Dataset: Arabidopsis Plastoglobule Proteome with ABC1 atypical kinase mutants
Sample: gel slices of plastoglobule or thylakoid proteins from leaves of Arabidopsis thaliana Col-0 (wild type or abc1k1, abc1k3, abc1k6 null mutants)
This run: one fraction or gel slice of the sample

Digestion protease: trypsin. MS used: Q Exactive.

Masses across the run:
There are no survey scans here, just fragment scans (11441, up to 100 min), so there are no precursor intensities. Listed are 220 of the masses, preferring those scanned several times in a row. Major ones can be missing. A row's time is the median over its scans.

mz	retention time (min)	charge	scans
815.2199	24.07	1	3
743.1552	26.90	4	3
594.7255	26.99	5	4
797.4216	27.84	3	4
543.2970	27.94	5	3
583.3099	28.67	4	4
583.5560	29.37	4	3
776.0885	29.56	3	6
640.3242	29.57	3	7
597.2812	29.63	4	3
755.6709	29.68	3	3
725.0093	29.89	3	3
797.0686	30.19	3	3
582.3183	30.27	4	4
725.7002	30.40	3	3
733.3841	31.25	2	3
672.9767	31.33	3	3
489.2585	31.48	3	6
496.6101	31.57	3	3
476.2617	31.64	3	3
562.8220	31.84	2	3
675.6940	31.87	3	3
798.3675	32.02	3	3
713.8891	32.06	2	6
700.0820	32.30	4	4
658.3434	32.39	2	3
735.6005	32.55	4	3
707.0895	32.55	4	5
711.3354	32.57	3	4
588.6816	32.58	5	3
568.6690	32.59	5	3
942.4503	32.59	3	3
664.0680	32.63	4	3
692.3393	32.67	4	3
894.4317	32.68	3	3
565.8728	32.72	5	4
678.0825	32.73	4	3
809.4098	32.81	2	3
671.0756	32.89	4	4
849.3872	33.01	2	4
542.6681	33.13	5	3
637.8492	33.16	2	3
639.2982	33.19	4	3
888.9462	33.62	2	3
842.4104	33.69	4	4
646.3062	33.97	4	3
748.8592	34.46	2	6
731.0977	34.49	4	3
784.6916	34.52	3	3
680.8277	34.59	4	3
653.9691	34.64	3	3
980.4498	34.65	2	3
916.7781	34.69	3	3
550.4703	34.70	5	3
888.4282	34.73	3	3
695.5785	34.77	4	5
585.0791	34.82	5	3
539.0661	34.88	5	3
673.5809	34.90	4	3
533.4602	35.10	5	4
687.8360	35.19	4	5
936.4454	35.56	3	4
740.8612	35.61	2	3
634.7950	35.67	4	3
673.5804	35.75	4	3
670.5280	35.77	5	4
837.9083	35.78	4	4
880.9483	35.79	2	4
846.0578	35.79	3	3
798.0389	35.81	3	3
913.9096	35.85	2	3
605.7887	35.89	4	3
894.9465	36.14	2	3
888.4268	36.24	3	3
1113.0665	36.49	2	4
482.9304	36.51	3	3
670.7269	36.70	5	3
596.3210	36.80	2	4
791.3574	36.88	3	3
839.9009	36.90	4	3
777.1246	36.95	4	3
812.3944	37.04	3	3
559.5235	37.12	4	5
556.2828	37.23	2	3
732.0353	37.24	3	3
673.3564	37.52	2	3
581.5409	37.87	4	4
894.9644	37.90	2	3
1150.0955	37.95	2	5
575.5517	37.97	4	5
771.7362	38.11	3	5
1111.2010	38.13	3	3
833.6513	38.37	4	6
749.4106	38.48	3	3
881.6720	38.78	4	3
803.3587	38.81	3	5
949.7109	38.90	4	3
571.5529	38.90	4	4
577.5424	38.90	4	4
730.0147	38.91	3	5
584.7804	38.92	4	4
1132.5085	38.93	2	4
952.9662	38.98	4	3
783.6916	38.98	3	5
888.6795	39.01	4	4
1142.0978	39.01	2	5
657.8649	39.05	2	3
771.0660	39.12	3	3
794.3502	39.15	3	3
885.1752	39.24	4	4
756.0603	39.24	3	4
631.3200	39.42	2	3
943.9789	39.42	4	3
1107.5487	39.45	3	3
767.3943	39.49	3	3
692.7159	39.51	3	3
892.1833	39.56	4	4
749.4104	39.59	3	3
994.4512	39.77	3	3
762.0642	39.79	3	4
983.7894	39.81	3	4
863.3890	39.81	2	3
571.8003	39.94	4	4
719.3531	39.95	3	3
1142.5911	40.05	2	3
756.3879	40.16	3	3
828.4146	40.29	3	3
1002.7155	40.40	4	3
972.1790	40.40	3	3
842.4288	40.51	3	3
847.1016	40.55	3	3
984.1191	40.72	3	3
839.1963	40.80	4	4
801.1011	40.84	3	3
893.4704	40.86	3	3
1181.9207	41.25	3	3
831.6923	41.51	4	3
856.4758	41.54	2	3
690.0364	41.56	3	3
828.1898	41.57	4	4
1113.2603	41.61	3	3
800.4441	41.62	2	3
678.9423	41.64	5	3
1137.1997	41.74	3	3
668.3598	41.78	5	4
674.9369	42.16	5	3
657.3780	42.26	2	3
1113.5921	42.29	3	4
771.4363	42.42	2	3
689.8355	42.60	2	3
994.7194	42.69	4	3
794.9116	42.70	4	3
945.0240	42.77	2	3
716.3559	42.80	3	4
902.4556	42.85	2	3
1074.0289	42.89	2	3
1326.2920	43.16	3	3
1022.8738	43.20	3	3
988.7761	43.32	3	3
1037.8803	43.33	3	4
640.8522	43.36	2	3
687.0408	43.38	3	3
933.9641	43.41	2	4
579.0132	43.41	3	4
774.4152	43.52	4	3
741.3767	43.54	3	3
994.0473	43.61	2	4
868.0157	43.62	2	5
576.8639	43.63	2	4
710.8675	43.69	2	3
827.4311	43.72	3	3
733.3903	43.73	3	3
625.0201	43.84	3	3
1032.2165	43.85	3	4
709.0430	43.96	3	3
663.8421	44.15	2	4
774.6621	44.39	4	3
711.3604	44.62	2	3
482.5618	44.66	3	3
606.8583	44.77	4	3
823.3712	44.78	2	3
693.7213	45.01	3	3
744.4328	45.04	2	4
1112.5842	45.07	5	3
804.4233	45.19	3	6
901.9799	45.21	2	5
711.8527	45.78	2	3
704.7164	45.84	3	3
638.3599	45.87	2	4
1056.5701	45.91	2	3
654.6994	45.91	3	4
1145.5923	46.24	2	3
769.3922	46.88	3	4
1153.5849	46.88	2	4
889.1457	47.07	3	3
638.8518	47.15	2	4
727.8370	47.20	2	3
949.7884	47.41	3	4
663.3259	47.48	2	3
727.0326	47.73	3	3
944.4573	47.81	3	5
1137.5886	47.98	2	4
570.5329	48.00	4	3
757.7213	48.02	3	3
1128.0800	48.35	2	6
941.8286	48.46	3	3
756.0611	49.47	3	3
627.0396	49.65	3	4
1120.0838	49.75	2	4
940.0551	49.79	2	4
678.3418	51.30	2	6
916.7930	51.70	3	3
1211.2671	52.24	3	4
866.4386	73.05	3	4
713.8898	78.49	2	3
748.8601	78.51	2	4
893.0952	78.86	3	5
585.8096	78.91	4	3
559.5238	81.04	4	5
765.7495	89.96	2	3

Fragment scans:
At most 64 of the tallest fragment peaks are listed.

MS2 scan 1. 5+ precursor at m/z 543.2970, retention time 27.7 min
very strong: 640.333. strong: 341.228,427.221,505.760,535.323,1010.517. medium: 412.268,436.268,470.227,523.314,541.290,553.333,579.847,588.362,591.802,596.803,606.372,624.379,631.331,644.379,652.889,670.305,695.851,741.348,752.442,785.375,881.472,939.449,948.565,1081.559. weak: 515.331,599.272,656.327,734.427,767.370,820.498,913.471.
Call: EVKPVPTKPVTQEPTAPKEDEAPPK (prob. 90%)
Ion assignments: 427.221 y12 3+, 470.227 internal PKED, 505.760 y9 2+, 535.323 b5-H2O, 541.290 y5, 553.333 b5, 579.847 b11-H2O 2+, 591.802 y11 2+, 599.272 internal PKEDE, 631.331 y12-H2O 2+, 640.333 y12 2+, 644.379 b12-NH3 2+, 652.889 b12 2+, 656.327 y6, 670.305 internal PKEDEA, 695.851 y13-H2O 2+, 767.370 y7-H2O, 785.375 y7, 913.471 y8, 1010.517 y9, 1081.559 y10

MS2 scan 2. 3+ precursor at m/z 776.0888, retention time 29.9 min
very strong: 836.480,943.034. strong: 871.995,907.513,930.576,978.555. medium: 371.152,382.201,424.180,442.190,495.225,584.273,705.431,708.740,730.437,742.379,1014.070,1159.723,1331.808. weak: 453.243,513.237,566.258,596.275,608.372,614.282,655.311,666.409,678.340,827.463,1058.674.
Call: DSPAAAAAPDGATATKPKPPPIGPK (prob. 99%)
Ion assignments: 371.152 b4, 424.180 b5-H2O, 442.190 b5, 453.243 internal PAAAAA, 495.225 b6-H2O, 513.237 b6, 566.258 b7-H2O, 584.273 b7, 608.372 y6, 655.311 b8, 666.409 y13 2+, 705.431 y7, 730.437 y15 2+, 827.463 y17-H2O 2+, 836.480 y17 2+, 871.995 y18 2+, 907.513 y19 2+, 930.576 y9, 943.034 y20 2+, 978.555 y21 2+, 1014.070 y22 2+, 1058.674 y10, 1159.723 y11, 1331.808 y13

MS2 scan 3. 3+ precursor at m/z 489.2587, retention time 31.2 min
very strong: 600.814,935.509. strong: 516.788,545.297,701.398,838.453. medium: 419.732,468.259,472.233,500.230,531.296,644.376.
Call: TFQGPPHGIQVER (prob. 99%)
Ion assignments: 419.732 y7 2+, 468.259 y8 2+, 516.788 y9 2+, 531.296 y4, 545.297 y10 2+, 600.814 y11-NH3 2+, 644.376 y5, 701.398 y6, 838.453 y7, 935.509 y8

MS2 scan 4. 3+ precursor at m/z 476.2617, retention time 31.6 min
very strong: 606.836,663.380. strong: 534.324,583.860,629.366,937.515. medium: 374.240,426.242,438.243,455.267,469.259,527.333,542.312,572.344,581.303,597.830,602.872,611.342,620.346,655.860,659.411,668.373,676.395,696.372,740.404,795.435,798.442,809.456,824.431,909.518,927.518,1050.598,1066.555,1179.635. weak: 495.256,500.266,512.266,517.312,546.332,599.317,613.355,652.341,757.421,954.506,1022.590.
Call: LGANVGSAQGPTGLGK (prob. 90%)
Ion assignments: 374.240 y4, 438.243 b5-NH3, 455.267 b5, 495.256 b6-NH3, 572.344 y6, 581.303 b7-H2O, 599.317 b7, 629.366 y7, 652.341 b8-H2O, 740.404 y8-NH3, 757.421 y8, 954.506 y11-H2O

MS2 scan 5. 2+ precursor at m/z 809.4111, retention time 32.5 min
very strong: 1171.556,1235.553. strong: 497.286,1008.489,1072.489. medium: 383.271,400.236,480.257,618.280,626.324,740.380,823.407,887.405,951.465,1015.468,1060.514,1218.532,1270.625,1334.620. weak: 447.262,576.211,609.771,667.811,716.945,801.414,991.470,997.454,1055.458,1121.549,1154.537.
Call: VALVYGQM[Oxidation]NEPPGAR (prob. 99%)
Ion assignments: 383.271 b4, 400.236 y4, 447.262 internal ALVY, 480.257 y5-NH3, 497.286 y5, 609.771 y11-NH3 2+, 618.280 y11 2+, 626.324 y6, 667.811 y12 2+, 740.380 y7, 823.407 y8-CH4SO, 887.405 y8, 951.465 y9-CH4SO, 997.454 y9-H2O, 1008.489 y10-CH4SO, 1015.468 y9, 1055.458 y10-NH3, 1072.489 y10, 1121.549 b10, 1171.556 y11-CH4SO, 1218.532 y11-NH3, 1235.553 y11, 1270.625 y12-CH4SO, 1334.620 y12

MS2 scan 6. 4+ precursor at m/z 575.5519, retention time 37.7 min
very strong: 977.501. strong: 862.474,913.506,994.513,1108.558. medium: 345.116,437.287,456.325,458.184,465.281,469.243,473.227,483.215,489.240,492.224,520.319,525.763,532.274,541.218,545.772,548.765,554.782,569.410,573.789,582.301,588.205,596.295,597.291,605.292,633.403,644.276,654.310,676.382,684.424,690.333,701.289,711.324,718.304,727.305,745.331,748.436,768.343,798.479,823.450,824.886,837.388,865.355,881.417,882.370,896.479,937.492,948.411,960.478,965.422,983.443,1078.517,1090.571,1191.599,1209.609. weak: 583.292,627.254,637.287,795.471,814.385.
Call: IITHPNFNGNTLDNDIM[Oxidation]LIK (prob. 99%)
Ion assignments: 437.287 a4, 465.281 b4, 489.240 internal DIM[Oxidation]L, 520.319 y4, 545.772 b10-H2O 2+, 554.782 b10 2+, 596.295 b11-H2O 2+, 633.403 y5, 644.276 internal PNFNGN, 676.382 b6, 748.436 y6, 798.479 y7-CH4SO, 823.450 b7, 824.886 b15-H2O 2+, 862.474 y7, 913.506 y8-CH4SO, 937.492 b8, 960.478 y8-NH3, 977.501 y8, 994.513 b9, 1108.558 b10, 1191.599 b11-H2O, 1209.609 b11

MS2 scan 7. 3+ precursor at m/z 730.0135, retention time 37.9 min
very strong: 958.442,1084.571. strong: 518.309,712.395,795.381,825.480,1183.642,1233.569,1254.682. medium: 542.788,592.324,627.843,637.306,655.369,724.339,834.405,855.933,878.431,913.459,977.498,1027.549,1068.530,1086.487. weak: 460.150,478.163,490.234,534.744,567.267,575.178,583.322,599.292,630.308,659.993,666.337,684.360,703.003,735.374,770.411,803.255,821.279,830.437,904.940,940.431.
Call: AGSM[Oxidation]DNGDGIAVGW[Oxidation]LGHPVFR (prob. 90%)
Ion assignments: 460.150 b5-H2O, 478.163 b5, 518.309 y4, 542.788 y9 2+, 575.178 b6-NH3, 592.324 y10 2+, 627.843 y11 2+, 655.369 y5, 712.395 y6, 724.339 precursor-NH3 3+, 770.411 y14 2+, 803.255 b9-H2O, 821.279 b9, 825.480 y7, 855.933 y16 2+, 904.940 y17-NH3 2+, 913.459 y17 2+, 1027.549 y8, 1084.571 y9, 1183.642 y10, 1254.682 y11

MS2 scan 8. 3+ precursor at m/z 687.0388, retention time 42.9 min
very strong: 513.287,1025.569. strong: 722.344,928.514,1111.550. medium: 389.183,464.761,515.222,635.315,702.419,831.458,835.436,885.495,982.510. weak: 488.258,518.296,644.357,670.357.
Call: IQVGVFSATMPPEALEITR (prob. 90%)
Ion assignments: 464.761 y8 2+, 513.287 y9 2+, 518.296 y4, 702.419 y6, 831.458 y7, 885.495 b9-H2O, 928.514 y8, 1025.569 y9

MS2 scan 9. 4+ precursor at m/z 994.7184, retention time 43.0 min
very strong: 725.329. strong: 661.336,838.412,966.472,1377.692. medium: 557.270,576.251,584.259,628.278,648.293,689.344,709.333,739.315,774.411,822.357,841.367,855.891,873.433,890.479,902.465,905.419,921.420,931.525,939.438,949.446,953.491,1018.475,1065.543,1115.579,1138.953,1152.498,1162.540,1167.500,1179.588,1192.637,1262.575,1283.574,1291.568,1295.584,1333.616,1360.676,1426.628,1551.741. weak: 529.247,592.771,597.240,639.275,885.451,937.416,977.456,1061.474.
Call: MGGTTQYTVNNQMVNATLM[Oxidation]NIADNPTNVQLPGM[Oxidation]YNK (prob. 75%) / MGGTTQYTVNNQM[Oxidation]VNATLMNIADNPTNVQLPGM[Oxidation]YNK (prob. 10%)
Ion assignments for the leading candidate: 576.251 b6, 628.278 y5, 661.336 y6-CH4SO, 689.344 y12 2+, 725.329 y6, 739.315 b7, 822.357 b8-H2O, 838.412 y7, 921.420 b9-H2O, 939.438 b9, 949.446 y8-NH3, 966.472 y8, 1065.543 y9, 1162.540 y10-NH3, 1167.500 b11, 1179.588 y10, 1295.584 b12, 1360.676 y12-NH3, 1377.692 y12, 1426.628 b13

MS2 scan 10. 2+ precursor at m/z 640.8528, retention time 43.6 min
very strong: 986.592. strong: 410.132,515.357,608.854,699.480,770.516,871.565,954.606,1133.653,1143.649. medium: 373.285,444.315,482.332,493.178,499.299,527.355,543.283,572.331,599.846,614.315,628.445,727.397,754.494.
Call: M[Oxidation]FDTAALAALLK (prob. 99%)
Ion assignments: 373.285 y3, 410.132 b3, 444.315 y4, 493.178 b4-H2O, 515.357 y5, 608.854 precursor-CH4SO 2+, 628.445 y6, 699.480 y7, 770.516 y8, 871.565 y9, 986.592 y10, 1133.653 y11

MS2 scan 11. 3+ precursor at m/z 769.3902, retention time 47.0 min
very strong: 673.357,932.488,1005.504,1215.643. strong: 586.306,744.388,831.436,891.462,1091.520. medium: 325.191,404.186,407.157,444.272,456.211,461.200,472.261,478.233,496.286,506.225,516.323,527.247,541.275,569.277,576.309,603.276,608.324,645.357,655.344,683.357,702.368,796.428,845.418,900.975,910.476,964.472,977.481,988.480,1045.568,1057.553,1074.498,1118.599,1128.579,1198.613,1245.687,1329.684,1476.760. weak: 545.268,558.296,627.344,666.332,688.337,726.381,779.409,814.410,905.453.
Call: GEVGYPGGIFNPLNFAPTQEAK (prob. 99%)
Ion assignments: 325.191 internal NPL, 456.211 internal PTQE, 472.261 internal IFNP, 478.233 a5, 506.225 b5, 527.247 internal PTQEA, 558.296 y5-H2O, 576.309 y5, 603.276 b6, 608.324 y11 2+, 655.344 y6-H2O, 673.357 y6, 726.381 y7-H2O, 744.388 y7, 891.462 y8, 900.975 y17 2+, 977.481 b10, 988.480 y9-NH3, 1005.504 y9, 1074.498 b11-NH3, 1091.520 b11, 1118.599 y10, 1198.613 y11-NH3, 1215.643 y11, 1329.684 y12, 1476.760 y13

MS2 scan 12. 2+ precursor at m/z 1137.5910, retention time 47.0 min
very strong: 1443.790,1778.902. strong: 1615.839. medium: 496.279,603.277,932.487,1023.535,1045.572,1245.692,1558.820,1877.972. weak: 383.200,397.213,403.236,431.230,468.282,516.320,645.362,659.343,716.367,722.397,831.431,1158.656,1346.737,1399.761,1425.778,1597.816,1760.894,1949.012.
Call: LDPAVYGDPTSLITWEIVER (prob. 99%)
Ion assignments: 397.213 b4, 403.236 y3, 431.230 internal PAVY, 468.282 a5, 496.279 b5, 516.320 y4, 603.277 internal PAVYGD, 645.362 y5, 659.343 b6, 716.367 b7, 722.397 y12 2+, 932.487 y7, 1023.535 y18 2+, 1045.572 y8, 1158.656 y9, 1245.692 y10, 1346.737 y11, 1425.778 y12-H2O, 1443.790 y12, 1558.820 y13, 1597.816 y14-H2O, 1615.839 y14, 1760.894 y15-H2O, 1778.902 y15, 1877.972 y16, 1949.012 y17

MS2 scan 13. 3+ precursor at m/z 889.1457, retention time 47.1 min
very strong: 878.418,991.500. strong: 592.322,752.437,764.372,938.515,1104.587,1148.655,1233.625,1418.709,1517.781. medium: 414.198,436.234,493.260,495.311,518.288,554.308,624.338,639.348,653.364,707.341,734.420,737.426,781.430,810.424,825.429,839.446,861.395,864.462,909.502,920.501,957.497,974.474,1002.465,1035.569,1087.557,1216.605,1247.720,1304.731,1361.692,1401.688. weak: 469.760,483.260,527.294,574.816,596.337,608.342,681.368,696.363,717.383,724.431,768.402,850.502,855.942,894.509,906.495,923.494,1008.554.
Call: IGPSAQVVWPIVGQEILNGDVGGGFR (prob. 99%)
Ion assignments: 414.198 internal VGQE, 436.234 y4, 483.260 internal PSAQV, 493.260 y5, 592.322 y6, 624.338 internal PIVGQE, 653.364 b7, 707.341 y7, 734.420 b8-H2O, 752.437 b8, 764.372 y8, 855.942 y17-NH3 2+, 861.395 y9-NH3, 864.462 y17 2+, 878.418 y9, 920.501 b9-H2O, 938.515 b9, 957.497 y18 2+, 974.474 y10-NH3, 991.500 y10, 1035.569 b10, 1087.557 y11-NH3, 1104.587 y11, 1148.655 b11, 1216.605 y12-NH3, 1233.625 y12, 1247.720 b12, 1304.731 b13, 1361.692 y13, 1401.688 y14-NH3, 1418.709 y14, 1517.781 y15

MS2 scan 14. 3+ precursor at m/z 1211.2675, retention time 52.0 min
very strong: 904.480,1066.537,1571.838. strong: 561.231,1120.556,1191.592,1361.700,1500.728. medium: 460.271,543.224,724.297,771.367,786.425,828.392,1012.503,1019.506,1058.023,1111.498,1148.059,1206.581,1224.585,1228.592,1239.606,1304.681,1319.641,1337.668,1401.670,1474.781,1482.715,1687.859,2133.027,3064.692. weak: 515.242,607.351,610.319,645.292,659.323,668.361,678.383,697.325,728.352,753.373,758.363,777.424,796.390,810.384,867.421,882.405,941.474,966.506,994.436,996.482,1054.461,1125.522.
Call: VAGDGPLGEAEDLLYPGGSFDPLGLATDPEAFAELK (prob. 99%)
Ion assignments: 460.271 y4, 561.231 internal PGGSFD, 607.351 y5, 610.319 b7, 645.292 internal PEAFAE, 678.383 y6, 777.424 y15-H2O 2+, 786.425 y15 2+, 796.390 b9, 867.421 b10, 904.480 y8, 996.482 b11, 1019.506 y9, 1058.023 y21-NH3 2+, 1066.537 y21 2+, 1111.498 b12, 1120.556 y10, 1148.059 y22 2+, 1191.592 y11, 1206.581 b13-H2O, 1224.585 b13, 1304.681 y12, 1319.641 b14-H2O, 1337.668 b14, 1361.700 y13, 1474.781 y14, 1482.715 b15-H2O, 1500.728 b15, 1571.838 y15

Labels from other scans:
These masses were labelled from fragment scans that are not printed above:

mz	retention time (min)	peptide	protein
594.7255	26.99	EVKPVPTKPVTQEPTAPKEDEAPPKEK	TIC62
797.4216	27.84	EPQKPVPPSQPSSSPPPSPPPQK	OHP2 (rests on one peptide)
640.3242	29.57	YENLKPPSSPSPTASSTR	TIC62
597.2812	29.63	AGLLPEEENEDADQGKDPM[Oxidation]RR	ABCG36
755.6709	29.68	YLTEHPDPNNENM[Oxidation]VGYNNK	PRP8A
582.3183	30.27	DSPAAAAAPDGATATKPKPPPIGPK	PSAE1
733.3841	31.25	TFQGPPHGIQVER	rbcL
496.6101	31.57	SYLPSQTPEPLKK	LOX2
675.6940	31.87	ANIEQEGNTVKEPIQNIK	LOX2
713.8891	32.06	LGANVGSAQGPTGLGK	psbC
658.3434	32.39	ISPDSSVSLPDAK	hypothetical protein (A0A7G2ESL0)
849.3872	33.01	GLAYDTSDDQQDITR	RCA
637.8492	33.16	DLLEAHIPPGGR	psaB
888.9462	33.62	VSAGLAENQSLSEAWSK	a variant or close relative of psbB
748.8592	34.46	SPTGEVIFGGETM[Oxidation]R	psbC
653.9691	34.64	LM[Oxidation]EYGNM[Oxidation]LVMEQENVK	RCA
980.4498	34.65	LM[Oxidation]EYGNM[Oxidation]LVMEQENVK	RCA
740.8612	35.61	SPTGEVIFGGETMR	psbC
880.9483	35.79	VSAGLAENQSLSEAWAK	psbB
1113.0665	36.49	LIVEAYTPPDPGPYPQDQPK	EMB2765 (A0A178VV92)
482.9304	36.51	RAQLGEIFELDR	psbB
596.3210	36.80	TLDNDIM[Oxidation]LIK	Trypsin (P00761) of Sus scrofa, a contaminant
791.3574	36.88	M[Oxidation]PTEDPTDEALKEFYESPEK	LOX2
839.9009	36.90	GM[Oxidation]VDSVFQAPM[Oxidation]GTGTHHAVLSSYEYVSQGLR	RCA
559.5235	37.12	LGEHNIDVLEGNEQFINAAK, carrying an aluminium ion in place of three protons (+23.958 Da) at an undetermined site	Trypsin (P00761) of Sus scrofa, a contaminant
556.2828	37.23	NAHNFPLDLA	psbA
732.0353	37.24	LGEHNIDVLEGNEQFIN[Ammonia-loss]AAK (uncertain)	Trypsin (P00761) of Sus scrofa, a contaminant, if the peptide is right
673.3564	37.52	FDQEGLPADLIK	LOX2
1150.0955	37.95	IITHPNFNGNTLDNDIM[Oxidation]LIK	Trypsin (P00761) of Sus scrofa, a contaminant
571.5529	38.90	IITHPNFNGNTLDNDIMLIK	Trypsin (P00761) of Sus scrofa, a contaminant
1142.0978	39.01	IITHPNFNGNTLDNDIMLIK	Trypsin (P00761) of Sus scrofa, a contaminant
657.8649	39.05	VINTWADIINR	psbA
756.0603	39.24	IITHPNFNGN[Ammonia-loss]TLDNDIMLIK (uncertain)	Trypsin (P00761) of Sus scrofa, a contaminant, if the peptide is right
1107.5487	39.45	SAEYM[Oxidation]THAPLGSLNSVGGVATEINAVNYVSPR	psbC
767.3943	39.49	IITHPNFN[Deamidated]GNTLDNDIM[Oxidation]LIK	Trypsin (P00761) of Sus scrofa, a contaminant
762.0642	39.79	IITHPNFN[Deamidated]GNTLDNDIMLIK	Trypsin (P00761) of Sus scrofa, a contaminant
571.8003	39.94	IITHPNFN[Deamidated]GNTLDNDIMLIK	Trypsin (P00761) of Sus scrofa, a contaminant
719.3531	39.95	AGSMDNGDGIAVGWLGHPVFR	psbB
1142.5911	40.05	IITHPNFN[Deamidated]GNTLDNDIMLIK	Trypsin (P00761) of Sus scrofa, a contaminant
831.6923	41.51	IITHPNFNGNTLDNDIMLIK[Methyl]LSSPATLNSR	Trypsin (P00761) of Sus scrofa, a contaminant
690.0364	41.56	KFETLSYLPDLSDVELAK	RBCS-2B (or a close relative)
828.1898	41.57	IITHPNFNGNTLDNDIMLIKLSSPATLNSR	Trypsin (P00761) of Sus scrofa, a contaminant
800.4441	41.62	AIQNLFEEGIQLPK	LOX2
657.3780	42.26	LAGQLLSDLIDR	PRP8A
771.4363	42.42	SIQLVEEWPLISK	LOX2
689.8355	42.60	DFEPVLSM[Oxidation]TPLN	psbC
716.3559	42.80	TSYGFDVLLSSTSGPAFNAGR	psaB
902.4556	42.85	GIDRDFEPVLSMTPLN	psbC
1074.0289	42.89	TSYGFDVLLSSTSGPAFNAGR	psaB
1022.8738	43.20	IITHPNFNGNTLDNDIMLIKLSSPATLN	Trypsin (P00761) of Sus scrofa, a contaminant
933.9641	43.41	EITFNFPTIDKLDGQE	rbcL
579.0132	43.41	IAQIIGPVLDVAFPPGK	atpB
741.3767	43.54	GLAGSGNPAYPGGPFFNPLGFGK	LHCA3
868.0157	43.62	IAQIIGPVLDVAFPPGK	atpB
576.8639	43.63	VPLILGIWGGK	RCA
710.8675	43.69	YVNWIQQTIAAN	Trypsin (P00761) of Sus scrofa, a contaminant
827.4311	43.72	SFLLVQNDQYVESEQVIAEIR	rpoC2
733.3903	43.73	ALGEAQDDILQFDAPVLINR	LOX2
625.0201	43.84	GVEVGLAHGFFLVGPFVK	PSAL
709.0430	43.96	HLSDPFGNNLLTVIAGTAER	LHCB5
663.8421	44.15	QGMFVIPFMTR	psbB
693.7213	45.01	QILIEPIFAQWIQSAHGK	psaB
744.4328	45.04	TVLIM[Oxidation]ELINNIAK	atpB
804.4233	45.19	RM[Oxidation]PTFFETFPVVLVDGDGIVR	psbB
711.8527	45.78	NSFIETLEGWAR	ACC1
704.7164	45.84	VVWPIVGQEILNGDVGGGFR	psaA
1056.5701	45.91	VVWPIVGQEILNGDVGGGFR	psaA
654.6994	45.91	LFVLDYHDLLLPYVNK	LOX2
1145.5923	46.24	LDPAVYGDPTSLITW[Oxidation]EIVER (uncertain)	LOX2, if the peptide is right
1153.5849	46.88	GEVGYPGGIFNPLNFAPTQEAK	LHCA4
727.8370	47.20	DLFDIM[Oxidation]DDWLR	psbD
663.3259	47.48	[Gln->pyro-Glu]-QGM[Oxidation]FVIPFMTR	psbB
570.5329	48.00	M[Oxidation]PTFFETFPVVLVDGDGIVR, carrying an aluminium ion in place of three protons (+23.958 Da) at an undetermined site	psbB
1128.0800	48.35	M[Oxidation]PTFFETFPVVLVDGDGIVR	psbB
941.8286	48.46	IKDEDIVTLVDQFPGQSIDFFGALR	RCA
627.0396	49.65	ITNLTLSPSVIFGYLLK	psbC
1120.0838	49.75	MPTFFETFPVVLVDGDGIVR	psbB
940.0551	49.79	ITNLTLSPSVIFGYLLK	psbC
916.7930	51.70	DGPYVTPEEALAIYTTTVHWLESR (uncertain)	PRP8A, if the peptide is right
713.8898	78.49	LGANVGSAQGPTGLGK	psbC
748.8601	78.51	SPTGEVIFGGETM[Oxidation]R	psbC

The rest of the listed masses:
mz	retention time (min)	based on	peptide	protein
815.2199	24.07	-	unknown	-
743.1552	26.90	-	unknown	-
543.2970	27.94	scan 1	EVKPVPTKPVTQEPTAPKEDEAPPK	TIC62
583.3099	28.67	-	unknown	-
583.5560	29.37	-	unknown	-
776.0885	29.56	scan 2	DSPAAAAAPDGATATKPKPPPIGPK	PSAE1
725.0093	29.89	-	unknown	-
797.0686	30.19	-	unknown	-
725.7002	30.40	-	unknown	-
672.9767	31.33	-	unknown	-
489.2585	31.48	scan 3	TFQGPPHGIQVER	rbcL
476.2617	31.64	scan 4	LGANVGSAQGPTGLGK	psbC
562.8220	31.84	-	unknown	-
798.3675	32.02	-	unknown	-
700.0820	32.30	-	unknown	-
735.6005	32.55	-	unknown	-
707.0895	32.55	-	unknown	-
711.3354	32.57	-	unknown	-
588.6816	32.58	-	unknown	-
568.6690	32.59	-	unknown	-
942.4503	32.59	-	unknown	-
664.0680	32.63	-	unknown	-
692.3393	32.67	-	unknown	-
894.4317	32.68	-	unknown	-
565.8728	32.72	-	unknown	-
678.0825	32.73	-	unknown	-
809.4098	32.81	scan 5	VALVYGQM[Oxidation]NEPPGAR	atpB
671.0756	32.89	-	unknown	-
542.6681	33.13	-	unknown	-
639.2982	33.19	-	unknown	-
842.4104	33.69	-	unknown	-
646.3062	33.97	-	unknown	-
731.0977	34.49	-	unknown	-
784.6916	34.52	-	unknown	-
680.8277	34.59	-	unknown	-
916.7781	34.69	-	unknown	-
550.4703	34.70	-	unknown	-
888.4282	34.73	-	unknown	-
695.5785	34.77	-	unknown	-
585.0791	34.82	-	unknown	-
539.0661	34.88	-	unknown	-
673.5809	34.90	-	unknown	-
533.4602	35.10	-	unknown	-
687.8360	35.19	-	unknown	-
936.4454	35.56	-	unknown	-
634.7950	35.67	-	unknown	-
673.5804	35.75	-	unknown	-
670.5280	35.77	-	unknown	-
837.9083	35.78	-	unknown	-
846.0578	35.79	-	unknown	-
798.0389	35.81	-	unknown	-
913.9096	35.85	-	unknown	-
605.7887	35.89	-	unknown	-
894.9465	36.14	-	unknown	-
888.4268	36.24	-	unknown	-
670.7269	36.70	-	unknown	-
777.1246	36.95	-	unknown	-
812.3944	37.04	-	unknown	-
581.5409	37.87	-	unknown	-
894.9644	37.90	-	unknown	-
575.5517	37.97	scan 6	IITHPNFNGNTLDNDIM[Oxidation]LIK	Trypsin (P00761) of Sus scrofa, a contaminant
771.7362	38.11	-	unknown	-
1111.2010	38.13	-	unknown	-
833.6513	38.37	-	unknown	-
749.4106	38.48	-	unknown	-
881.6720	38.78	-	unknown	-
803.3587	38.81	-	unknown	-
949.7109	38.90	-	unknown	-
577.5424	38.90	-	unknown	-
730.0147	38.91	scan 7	AGSM[Oxidation]DNGDGIAVGW[Oxidation]LGHPVFR	psbB
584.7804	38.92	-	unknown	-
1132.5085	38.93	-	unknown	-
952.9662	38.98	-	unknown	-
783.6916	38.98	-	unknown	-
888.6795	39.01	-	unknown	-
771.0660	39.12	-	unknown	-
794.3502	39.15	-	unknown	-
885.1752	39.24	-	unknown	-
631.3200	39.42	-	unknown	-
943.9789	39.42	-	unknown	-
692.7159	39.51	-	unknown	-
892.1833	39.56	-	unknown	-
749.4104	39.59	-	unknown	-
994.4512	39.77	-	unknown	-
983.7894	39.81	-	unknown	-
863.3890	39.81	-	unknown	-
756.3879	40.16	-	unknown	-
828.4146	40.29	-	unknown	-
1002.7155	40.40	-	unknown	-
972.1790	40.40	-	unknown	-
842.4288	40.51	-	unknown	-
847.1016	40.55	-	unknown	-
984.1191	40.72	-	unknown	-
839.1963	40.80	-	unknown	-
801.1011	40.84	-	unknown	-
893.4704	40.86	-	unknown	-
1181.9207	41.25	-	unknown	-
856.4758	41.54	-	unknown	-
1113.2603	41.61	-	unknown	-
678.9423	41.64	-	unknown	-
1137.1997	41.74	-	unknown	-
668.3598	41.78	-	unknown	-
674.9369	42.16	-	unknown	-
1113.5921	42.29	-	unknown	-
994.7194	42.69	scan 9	MGGTTQYTVNNQMVNATLM[Oxidation]NIADNPTNVQLPGM[Oxidation]YNK (site uncertain)	RCA
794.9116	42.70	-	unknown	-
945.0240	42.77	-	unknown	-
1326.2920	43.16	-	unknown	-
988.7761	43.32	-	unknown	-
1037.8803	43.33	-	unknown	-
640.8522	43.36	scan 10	M[Oxidation]FDTAALAALLK	TOC159
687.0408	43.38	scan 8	IQVGVFSATMPPEALEITR	EIF4A1 (or a close relative)
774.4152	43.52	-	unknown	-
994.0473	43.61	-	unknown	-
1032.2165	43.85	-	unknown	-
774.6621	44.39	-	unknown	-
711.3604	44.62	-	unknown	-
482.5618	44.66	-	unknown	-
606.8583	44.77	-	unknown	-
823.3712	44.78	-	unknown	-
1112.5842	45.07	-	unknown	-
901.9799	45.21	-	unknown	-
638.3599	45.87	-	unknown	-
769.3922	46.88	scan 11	GEVGYPGGIFNPLNFAPTQEAK	LHCA4
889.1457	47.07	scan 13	IGPSAQVVWPIVGQEILNGDVGGGFR	psaA
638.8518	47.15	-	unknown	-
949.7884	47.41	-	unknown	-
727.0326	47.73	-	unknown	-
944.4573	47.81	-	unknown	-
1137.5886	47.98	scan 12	LDPAVYGDPTSLITWEIVER	LOX2
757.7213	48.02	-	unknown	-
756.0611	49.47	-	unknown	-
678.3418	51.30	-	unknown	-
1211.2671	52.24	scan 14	VAGDGPLGEAEDLLYPGGSFDPLGLATDPEAFAELK	LHCB1.1 (or a close relative)
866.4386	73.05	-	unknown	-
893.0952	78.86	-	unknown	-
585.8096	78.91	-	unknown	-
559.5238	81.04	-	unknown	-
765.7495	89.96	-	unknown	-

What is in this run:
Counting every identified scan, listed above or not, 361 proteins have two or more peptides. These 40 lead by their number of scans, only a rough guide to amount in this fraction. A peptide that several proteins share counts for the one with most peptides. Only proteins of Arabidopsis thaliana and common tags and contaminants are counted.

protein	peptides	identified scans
Trypsin (P00761, Sus scrofa), a common contaminant	25	590
Photosystem II CP47 reaction center protein (psbB, P56777)	19	147
Lipoxygenase 2, chloroplastic (LOX2, P38418)	40	114
Ribulose bisphosphate carboxylase/oxygenase activase, chloroplastic (RCA, P10896)	25	107
Photosystem I P700 chlorophyll a apoprotein A1 (psaA, P56766)	28	89
DExH-box ATP-dependent RNA helicase DExH12 (BRR2A, Q9SYP1)	53	85
Photosystem II CP43 reaction center protein (psbC, P56778)	20	81
ATP synthase subunit beta, chloroplastic (atpB, P19366)	20	55
Glutamate synthase 1 [NADH], chloroplastic (GLT1, Q9LV03)	38	54
Pre-mRNA-processing-splicing factor 8A (PRP8A, Q9SSD2)	33	49
Chaperone protein ClpC1, chloroplastic (CLPC1, Q9FI56)	27	49
Ferredoxin-dependent glutamate synthase 1, chloroplastic/mitochondrial (GLU1, Q9ZNZ7)	29	48
Protein TIC 214 (TIC214, P56785)	31	45
Ribulose bisphosphate carboxylase large chain (rbcL, O03042)	19	42
Clathrin heavy chain 2 (CHC2, Q0WLB5)	31	40
Translocase of chloroplast 159, chloroplastic (TOC159, O81283)	30	37
Photosystem I P700 chlorophyll a apoprotein A2 (psaB, P56767)	13	35
Magnesium-chelatase subunit ChlH, chloroplastic (CHLH, Q9FNB0)	20	31
DNA-directed RNA polymerase subunit beta'' (rpoC2, P56764)	23	30
COP1-interactive protein 1 (CIP1, F4JZY1)	23	30
Photosystem II D2 protein (psbD, P56761)	9	30
ATP-dependent zinc metalloprotease FTSH 2, chloroplastic (FTSH2, O80860)	18	29
K(+) efflux antiporter 1, chloroplastic (KEA1, Q9ZTZ7)	17	29
ATP synthase subunit alpha, chloroplastic (atpA, P56757)	13	27
Nuclear-pore anchor (NUA, A4GSN8)	21	26
Nuclear pore complex protein GP210 (GB210, F4KHD8)	20	26
Alpha-glucan water dikinase 1, chloroplastic (GWD1, Q9SAC6)	19	25
Chlorophyll a-b binding protein 2, chloroplastic (LHCB1.1, P0CJ48) (or a close relative)	11	25
Protein TIC110, chloroplastic (TIC110, Q8LPR9)	19	24
ATP-dependent zinc metalloprotease FTSH 5, chloroplastic (FTSH5, Q9FH02)	12	23
Protein ILITYHIA (ILA, F4I893)	19	22
Protein Ycf2 (ycf2-A, P56786)	18	22
Acetyl-coenzyme A carboxylase carboxyl transferase subunit alpha, chloroplastic (CAC3, Q9LD43)	18	22
Polyprotein of EF-Ts, chloroplastic (PETs, Q9SZD6)	16	22
ATP-dependent zinc metalloprotease FTSH 11, chloroplastic/mitochondrial (FTSH11, Q9FGM0)	16	22
Probable nucleolar protein 5-2 (NOP5-2, Q9MAB3)	13	21
Nuclear pore complex protein NUP205 (NUP205, F4KBW6)	16	20
Early endosome antigen (PICC, F4ISU2)	17	19
rRNA biogenesis protein RRP5 (RRP5, F4J8K6)	17	18
Sister chromatid cohesion protein PDS5 homolog A (PDS5A, B6EUB3)	15	18